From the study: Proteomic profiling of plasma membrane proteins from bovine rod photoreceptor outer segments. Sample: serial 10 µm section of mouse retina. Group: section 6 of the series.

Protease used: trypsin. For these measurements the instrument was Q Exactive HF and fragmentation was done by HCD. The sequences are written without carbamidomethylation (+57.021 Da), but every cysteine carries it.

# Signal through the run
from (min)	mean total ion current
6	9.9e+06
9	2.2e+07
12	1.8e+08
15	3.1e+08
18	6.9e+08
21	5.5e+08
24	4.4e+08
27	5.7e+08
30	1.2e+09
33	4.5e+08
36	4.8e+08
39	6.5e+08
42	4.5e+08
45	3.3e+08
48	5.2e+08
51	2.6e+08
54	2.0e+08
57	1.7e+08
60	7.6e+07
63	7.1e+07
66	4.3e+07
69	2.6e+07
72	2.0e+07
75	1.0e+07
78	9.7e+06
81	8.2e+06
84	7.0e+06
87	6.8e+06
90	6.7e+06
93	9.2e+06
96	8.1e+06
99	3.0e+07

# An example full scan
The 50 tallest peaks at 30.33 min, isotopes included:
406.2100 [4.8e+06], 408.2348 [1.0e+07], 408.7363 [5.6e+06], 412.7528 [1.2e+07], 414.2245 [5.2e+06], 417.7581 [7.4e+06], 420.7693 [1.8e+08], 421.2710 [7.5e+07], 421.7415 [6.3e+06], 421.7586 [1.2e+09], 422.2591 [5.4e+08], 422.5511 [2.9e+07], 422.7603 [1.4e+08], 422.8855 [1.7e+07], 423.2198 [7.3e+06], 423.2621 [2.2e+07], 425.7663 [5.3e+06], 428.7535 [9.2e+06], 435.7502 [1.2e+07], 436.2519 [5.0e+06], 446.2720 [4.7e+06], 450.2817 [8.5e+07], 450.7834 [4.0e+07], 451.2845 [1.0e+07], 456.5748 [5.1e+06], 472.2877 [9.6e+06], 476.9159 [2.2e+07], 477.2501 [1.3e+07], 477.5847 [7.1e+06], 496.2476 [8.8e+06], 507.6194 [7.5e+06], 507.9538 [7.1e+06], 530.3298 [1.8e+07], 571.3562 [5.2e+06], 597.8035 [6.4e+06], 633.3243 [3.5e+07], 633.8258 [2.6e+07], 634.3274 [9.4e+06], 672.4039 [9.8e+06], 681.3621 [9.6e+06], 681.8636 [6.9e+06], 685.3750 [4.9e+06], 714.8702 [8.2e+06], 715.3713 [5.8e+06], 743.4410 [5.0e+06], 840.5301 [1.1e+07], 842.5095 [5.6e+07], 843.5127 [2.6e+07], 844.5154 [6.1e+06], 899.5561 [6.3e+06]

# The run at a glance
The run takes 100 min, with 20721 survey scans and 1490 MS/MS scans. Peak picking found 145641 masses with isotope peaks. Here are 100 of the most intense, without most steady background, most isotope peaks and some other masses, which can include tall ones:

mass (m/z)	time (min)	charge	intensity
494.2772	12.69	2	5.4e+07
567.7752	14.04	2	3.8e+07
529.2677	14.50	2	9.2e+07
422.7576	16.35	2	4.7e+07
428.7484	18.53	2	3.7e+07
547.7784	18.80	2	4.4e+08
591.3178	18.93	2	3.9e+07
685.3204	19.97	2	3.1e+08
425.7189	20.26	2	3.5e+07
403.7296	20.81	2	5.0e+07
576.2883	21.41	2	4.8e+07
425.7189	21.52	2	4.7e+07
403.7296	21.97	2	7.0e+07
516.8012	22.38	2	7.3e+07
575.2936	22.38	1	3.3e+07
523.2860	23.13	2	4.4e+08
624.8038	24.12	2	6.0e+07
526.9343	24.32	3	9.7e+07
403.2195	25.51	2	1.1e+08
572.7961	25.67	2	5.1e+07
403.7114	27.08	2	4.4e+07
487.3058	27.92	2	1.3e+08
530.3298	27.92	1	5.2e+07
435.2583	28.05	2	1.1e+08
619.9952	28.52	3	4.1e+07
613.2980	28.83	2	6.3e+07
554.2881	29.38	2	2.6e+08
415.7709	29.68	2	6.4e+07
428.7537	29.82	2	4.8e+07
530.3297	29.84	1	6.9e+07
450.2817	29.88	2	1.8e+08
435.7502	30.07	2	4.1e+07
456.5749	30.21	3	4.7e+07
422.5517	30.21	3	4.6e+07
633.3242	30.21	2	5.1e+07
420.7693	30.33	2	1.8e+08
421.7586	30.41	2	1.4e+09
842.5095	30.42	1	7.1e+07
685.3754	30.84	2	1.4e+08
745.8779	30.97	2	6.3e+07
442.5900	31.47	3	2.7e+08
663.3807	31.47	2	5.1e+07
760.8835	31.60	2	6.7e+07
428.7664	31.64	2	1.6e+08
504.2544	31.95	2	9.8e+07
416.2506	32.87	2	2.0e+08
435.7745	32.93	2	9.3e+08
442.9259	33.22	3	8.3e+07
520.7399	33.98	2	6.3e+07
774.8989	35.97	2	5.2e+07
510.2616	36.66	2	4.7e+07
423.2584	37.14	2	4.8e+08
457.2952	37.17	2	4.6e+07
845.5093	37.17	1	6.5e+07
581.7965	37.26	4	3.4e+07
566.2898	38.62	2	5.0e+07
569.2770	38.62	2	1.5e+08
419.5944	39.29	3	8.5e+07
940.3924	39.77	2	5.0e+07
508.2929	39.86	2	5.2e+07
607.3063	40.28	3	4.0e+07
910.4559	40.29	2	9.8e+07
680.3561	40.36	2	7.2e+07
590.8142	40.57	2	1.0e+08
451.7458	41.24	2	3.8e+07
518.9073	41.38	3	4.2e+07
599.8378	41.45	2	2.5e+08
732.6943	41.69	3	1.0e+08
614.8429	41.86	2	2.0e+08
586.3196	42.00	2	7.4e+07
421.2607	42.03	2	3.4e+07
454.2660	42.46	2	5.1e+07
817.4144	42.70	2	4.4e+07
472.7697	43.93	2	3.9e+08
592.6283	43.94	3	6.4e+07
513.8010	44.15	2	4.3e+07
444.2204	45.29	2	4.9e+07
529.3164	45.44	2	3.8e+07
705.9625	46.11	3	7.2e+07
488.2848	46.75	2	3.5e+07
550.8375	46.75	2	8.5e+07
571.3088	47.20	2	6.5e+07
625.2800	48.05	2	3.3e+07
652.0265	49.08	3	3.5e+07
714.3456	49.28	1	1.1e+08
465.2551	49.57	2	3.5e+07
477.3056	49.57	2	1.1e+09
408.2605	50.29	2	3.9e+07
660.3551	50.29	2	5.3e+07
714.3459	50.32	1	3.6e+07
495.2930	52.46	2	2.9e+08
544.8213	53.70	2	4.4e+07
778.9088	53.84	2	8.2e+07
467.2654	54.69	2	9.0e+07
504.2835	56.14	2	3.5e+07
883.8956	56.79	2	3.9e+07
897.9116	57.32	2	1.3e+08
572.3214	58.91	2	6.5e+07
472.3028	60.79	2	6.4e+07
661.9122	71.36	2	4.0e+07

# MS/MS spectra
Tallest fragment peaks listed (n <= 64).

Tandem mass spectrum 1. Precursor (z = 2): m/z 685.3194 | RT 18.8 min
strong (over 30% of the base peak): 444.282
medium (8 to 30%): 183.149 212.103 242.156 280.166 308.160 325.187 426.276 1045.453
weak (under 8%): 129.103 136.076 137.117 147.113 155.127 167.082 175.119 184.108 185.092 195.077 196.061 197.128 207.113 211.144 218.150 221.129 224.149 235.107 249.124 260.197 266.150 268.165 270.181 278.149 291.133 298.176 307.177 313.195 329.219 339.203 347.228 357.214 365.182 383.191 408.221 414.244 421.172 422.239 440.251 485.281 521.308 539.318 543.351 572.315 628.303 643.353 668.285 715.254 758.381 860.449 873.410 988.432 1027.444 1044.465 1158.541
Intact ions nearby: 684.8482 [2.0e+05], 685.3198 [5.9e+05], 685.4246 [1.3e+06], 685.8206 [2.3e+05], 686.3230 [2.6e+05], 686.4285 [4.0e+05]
Best hit: NPLGDDDASATASK[+8.0142]
Assignment confidence: near certain
Assignments: 1045.453 y11 | 308.160 b3-NH3 | 212.103 b2 | 325.187 b3 | 242.156 y2 | 414.244 y4 | 184.108 a2 | 572.315 y6 | 195.077 b2-NH3 | 307.177 b3-H2O | 137.117 y1-H2O | 643.353 y7 | 313.195 y3 | 873.410 y9 | 1158.541 y12 | 485.281 y5 | 758.381 y8 | 1027.444 y11-H2O | 988.432 y10 | 628.303 y13²⁺ | 155.127 y1 | 224.149 y2-H2O | 365.182 b4-NH3 | 268.165 internal PLG | 383.191 internal PLGD

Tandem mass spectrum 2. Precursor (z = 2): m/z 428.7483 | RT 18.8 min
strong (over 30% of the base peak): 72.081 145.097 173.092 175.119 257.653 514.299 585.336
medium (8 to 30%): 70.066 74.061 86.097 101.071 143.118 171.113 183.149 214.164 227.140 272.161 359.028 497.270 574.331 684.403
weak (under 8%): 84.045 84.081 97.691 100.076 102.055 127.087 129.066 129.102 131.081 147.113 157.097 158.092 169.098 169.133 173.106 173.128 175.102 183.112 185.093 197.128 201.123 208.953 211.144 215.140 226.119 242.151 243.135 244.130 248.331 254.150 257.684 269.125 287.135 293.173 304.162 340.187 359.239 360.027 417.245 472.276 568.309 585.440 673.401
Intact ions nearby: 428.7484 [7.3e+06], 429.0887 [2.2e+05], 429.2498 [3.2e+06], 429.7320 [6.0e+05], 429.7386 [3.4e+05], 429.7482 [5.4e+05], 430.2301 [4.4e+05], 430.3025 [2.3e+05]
Best hit: TAVAPIER
Assignment confidence: near certain
Assignments: 173.092 b2 | 145.097 a2 | 514.299 y4 | 585.336 y5 | 257.653 y4²⁺ | 175.119 y1 | 72.081 imm. V | 272.161 b3 | 684.403 y6 | 74.061 a1 | 171.113 internal AV | 70.066 imm. P | 143.118 internal AV-CO | 86.097 imm. L/I | 497.270 y4-NH3 | 183.149 internal PI-CO | 304.162 y2 | 211.144 internal PI | 417.245 y3 | 340.187 internal PIE | 287.135 y2-NH3 | 84.045 imm. E-H2O | 169.098 internal AP | 568.309 y5-NH3 | 293.173 y5²⁺ | 215.140 internal IE-CO | 242.151 internal AVA | 158.092 y1-NH3 | 243.135 internal IE | 254.150 b3-H2O | 102.055 imm. E

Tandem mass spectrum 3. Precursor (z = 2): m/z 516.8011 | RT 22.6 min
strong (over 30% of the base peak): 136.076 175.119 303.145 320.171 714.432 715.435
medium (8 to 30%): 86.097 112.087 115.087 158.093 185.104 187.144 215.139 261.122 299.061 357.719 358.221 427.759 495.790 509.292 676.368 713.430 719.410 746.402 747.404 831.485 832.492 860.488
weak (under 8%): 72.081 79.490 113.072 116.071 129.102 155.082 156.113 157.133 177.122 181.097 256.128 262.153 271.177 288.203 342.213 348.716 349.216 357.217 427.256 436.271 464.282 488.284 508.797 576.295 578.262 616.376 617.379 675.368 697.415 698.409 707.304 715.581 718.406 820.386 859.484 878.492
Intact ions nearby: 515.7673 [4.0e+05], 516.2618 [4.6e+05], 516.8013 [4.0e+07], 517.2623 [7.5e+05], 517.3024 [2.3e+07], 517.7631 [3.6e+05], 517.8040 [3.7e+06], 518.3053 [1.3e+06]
Best hit: YRPGTVALR
Assignment confidence: very likely
Assignments: 303.145 b2-NH3 | 175.119 y1 | 136.076 imm. Y | 320.171 b2 | 86.097 imm. L/I | 713.430 y7 | 158.093 y1-NH3 | 112.087 imm. R-NH3 | 271.177 y2-NH3 | 72.081 imm. V | 616.376 y6 | 357.217 y7²⁺ | 288.203 y2 | 256.128 internal PGT | 342.213 y3-NH3

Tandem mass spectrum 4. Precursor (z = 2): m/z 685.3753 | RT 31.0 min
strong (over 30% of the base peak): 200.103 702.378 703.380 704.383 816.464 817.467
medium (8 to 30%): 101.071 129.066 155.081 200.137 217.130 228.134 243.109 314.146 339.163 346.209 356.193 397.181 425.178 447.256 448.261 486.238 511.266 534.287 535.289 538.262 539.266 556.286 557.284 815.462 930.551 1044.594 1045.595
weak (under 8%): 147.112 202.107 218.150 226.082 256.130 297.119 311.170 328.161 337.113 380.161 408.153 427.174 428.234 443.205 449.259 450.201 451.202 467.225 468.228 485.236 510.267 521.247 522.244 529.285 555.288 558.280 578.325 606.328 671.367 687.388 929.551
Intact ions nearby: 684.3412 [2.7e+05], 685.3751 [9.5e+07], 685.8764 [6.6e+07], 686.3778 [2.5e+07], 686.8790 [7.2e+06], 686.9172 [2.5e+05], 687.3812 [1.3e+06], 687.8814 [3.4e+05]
Best hit: GAAQNIIPASTGAAK
Assignment confidence: near certain
Assignments: 200.103 b3 | 702.378 y8 | 425.178 b5-NH3 | 129.066 b2 | 314.146 internal AQN | 815.462 y9 | 346.209 y4 | 538.262 b6-NH3 | 101.071 a2 | 200.137 y2-H2O | 356.193 internal QNI | 447.256 y5 | 534.287 y6 | 256.130 internal PAS | 328.161 b4 | 485.236 internal PASTGA | 147.112 y1 | 555.288 b6 | 218.150 y2

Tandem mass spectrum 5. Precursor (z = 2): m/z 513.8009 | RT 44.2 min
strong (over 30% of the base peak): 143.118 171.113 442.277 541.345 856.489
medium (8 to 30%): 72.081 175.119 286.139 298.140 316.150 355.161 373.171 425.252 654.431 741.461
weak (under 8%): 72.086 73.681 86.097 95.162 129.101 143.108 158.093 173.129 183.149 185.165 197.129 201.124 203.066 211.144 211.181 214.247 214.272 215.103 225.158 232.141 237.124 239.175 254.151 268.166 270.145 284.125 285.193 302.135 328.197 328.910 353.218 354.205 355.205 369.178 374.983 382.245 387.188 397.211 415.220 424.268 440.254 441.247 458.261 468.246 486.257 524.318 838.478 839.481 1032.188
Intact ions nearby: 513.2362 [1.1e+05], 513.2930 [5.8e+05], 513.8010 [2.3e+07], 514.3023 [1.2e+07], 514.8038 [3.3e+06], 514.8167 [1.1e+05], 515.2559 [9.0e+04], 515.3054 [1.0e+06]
Best hit: AVDSLVPIGR
Assignment confidence: near certain
Assignments: 143.118 a2 | 442.277 y4 | 171.113 b2 | 541.345 y5 | 856.489 y8 | 741.461 y7 | 72.081 imm. V | 298.140 internal DSL-H2O | 425.252 y4-NH3 | 654.431 y6 | 175.119 y1 | 316.150 internal DSL | 286.139 b3 | 355.161 b4-H2O | 373.171 b4 | 211.144 internal PI | 183.149 internal PI-CO | 86.097 imm. L/I | 203.066 internal DS | 424.268 y4-H2O | 468.246 b5-H2O | 486.257 b5 | 215.103 internal VD | 415.220 internal VDSL | 232.141 y2 | 201.124 internal SL | 458.261 a5 | 268.166 internal PIG | 302.135 internal VDS | 839.481 y8-H2O 13C | 838.478 y8-H2O | 524.318 y5-NH3 | 284.125 internal VDS-H2O | 328.197 y3-NH3 | 197.129 internal VP | 173.129 internal SL-CO | 158.093 y1-NH3

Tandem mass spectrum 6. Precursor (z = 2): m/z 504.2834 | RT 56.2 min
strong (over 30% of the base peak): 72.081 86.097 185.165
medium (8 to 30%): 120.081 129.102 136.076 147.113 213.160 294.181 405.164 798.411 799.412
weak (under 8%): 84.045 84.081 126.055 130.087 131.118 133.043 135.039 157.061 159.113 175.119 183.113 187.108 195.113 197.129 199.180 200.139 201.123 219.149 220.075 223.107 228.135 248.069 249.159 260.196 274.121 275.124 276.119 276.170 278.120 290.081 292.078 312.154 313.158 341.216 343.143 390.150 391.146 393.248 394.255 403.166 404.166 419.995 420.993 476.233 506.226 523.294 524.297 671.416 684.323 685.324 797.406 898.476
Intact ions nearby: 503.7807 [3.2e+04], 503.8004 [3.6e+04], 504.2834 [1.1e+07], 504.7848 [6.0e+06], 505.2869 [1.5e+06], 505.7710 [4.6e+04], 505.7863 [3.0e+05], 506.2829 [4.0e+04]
Best hit: LVLCEVFK
Assignment confidence: likely
Assignments: 86.097 imm. L/I | 185.165 a2 | 72.081 imm. V | 213.160 b2 | 147.113 y1 | 120.081 imm. F | 129.102 y1-H2O | 294.181 y2 | 130.087 y1-NH3 | 84.081 imm. K-NH3 | 133.043 imm. C(cam) | 274.121 internal LC | 403.166 internal LCE | 393.248 y3 | 276.170 y2-H2O | 84.045 imm. E-H2O | 290.081 internal CE

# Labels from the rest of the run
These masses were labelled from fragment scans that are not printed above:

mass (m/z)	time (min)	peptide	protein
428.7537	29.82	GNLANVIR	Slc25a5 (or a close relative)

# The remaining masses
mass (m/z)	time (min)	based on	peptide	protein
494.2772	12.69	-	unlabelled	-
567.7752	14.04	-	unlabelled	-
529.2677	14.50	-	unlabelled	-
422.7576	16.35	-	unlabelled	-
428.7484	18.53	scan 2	TAVAPIER	Slc25a5 (or a close relative)
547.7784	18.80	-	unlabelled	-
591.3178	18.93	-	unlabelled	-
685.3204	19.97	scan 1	NPLGDDDASATASK[+8.0142]	Rho
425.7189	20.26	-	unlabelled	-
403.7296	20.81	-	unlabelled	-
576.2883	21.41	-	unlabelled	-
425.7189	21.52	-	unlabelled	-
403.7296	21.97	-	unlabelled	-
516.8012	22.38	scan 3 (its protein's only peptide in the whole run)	YRPGTVALR	H3-3a (or a close relative) (rests on one peptide)
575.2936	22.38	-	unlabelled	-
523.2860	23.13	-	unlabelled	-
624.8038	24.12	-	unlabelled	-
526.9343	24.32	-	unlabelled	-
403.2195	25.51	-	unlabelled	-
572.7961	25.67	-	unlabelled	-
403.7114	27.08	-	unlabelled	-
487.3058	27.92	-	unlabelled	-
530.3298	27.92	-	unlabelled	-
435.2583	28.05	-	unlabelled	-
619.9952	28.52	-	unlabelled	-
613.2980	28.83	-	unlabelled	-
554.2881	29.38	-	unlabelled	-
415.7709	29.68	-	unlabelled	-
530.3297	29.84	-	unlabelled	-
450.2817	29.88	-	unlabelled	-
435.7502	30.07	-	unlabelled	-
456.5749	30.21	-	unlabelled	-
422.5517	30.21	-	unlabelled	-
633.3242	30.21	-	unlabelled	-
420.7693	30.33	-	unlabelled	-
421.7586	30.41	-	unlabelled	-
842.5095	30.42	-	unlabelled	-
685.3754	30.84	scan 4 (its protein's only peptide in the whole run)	GAAQNIIPASTGAAK	Gapdh (rests on one peptide)
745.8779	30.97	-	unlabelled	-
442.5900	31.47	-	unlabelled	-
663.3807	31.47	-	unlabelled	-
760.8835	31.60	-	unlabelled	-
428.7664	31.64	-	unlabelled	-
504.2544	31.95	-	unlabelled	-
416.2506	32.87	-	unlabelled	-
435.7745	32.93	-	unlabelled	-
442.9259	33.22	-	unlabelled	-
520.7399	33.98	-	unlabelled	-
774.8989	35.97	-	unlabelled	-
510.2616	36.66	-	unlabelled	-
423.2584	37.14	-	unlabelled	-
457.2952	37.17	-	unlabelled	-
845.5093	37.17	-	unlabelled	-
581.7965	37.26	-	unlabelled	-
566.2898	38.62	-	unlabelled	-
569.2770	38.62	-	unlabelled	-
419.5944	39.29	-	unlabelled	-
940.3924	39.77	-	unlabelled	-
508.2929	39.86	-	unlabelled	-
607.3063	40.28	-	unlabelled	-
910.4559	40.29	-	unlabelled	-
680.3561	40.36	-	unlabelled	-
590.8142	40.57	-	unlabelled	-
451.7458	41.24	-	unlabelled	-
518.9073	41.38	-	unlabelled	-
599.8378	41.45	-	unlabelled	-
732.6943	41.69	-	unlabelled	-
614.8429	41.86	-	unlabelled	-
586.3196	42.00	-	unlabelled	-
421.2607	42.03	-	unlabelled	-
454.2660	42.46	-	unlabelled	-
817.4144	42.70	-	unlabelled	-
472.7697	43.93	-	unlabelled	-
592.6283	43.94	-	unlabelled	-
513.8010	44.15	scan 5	AVDSLVPIGR	Atp5f1a
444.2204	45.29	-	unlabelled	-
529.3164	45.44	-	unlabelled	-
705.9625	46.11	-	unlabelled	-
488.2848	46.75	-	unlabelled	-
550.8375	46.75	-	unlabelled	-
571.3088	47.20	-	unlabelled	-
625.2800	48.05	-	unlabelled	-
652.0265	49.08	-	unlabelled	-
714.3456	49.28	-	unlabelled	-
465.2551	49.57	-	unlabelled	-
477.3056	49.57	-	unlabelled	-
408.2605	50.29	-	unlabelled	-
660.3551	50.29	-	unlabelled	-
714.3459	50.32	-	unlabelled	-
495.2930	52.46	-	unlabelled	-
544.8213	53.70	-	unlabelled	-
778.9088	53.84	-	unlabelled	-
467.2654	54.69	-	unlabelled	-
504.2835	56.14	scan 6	LVLCEVFK (uncertain)	Glul, if the peptide is right
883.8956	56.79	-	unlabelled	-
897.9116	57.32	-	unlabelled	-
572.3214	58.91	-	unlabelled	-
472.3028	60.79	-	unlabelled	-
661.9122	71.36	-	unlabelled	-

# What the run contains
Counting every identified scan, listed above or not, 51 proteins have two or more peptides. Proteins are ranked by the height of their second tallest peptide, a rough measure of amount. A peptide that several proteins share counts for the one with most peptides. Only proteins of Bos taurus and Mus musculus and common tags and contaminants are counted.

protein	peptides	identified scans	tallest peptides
ATP synthase F(1) complex subunit alpha, mitochondrial (Atp5f1a, Q03265)	3	10	5.4e+07 4.3e+07 4.7e+06
ADP/ATP translocase 2 (Slc25a5, P51881) (or a close relative)	4	11	4.8e+07 3.7e+07 5.5e+06
Pyruvate kinase PKM (Pkm, P52480)	4	6	3.9e+07 2.3e+07 9.0e+05
Glutamine synthetase (Glul, P15105)	2	3	3.5e+07 1.2e+07
Retinal-specific phospholipid-transporting ATPase ABCA4 (Abca4, O35600)	5	24	1.0e+07 8.7e+06 6.2e+06
Malate dehydrogenase, mitochondrial (Mdh2, P08249)	3	12	8.9e+06 7.6e+06 3.7e+06
Transmembrane protein 237 (Tmem237, Q3V0J1)	3	16	8.9e+06 7.5e+06 2.6e+06
Prominin-1 (Prom1, O54990)	3	12	1.1e+07 7.0e+06 2.2e+06
Heterogeneous nuclear ribonucleoprotein U (Hnrnpu, Q8VEK3)	2	4	2.0e+07 6.1e+06
ADP/ATP translocase 1 (Slc25a4, P48962)	2	10	2.6e+07 5.8e+06
ATP synthase F(1) complex subunit gamma, mitochondrial (Atp5f1c, Q91VR2)	2	6	5.7e+06 5.3e+06
Meckelin (Tmem67, Q8BR76)	4	23	7.5e+06 4.7e+06 3.1e+06
Vesicle-fusing ATPase (Nsf, P46460)	3	8	8.0e+06 4.5e+06 2.1e+06
Cadherin-related family member 1 (Cdhr1, Q8VHP6)	4	14	1.1e+07 4.0e+06 3.4e+06
Heat shock protein HSP 90-alpha (Hsp90aa1, P07901)	3	20	5.8e+06 3.8e+06 2.7e+06
Clathrin heavy chain 1 (Cltc, Q68FD5)	3	3	9.8e+06 3.8e+06 5.9e+05
60 kDa heat shock protein, mitochondrial (Hspd1, P63038)	3	5	3.6e+06 2.6e+06 1.3e+06
Rhodopsin (Rho, P15409)	2	85	3.1e+08 2.4e+06
Isoform 2 of C-terminal-binding protein 2 (Ctbp2, P56546-2)	2	9	4.2e+06 2.0e+06
Ubiquitin-like modifier-activating enzyme 1 (Uba1, Q02053)	2	4	3.4e+06 1.7e+06
High mobility group protein B1 (Hmgb1, P63158)	2	2	2.8e+06 1.7e+06
Adenosylhomocysteinase (Ahcy, P50247)	2	2	7.4e+06 1.5e+06
GTP-binding nuclear protein Ran (Ran, P62827)	2	3	4.4e+06 1.3e+06
Fructose-bisphosphate aldolase A (Aldoa, P05064)	3	8	1.8e+06 1.2e+06 7.8e+05
Lamin-B1 (Lmnb1, P14733)	3	5	3.0e+06 1.2e+06 1.9e+05
Neuroplastin (Nptn, P97300)	2	3	4.2e+06 1.2e+06
Glycogen phosphorylase, muscle form (Pygm, Q9WUB3)	2	5	4.0e+06 1.1e+06
Heat shock 70 kDa protein 4 (Hspa4, Q61316)	2	3	1.1e+06 1.1e+06
Sodium/potassium-transporting ATPase subunit alpha-3 (Atp1a3, Q6PIC6) (or a close relative)	2	2	3.2e+06 9.0e+05
Plasma membrane calcium-transporting ATPase 1 (Atp2b1, G5E829)	2	8	3.9e+06 8.1e+05
Myelin expression factor 2 (Myef2, Q8C854)	2	2	8.5e+05 6.5e+05
Heat shock cognate 71 kDa protein (Hspa8, P63017)	2	8	1.3e+07 6.3e+05
Fatty acid synthase (Fasn, P19096)	3	4	6.5e+05 6.2e+05 1.7e+05
U2 small nuclear ribonucleoprotein A' (Snrpa1, P57784)	2	2	1.4e+06 5.4e+05
Cadherin-2 (Cdh2, P15116)	2	2	5.9e+05 5.3e+05
Transitional endoplasmic reticulum ATPase (Vcp, Q01853)	2	3	2.4e+06 5.2e+05
Cytoplasmic dynein 1 heavy chain 1 (Dync1h1, Q9JHU4)	2	2	6.6e+05 5.2e+05
Ankyrin-2 (Ank2, Q8C8R3)	3	4	5.1e+05 5.0e+05 3.5e+05
Electrogenic aspartate/glutamate antiporter SLC25A12, mitochondrial (Slc25a12, Q8BH59)	2	3	1.4e+06 4.8e+05
ATP-dependent 6-phosphofructokinase, platelet type (Pfkp, Q9WUA3)	2	4	8.9e+05 4.3e+05
Neurofascin (Nfasc, Q810U3)	2	2	7.5e+05 3.7e+05
Stress-induced-phosphoprotein 1 (Stip1, Q60864)	2	4	9.1e+05 3.0e+05
Histone-lysine N-methyltransferase KMT5C (Kmt5c, Q6Q783)	2	3	6.5e+05 2.9e+05
Glutamate dehydrogenase 1, mitochondrial (Glud1, P26443)	2	4	1.4e+06 2.7e+05
Septin-11 (Septin11, Q8C1B7)	2	2	3.8e+05 2.4e+05
Recoverin (Rcvrn, P34057)	2	4	1.0e+07 1.8e+05
Ras-related protein Rab-18 (Rab18, P35293)	2	4	1.8e+05 1.6e+05
Peroxiredoxin-1 (Prdx1, P35700)	2	3	2.4e+06 1.4e+05
Spectrin alpha chain, non-erythrocytic 1 (Sptan1, P16546)	2	2	1.4e+06 1.4e+05
Histone deacetylase 2 (Hdac2, P70288)	2	2	4.1e+05 0
Hexokinase-2 (Hk2, O08528)	2	2	1.1e+06 0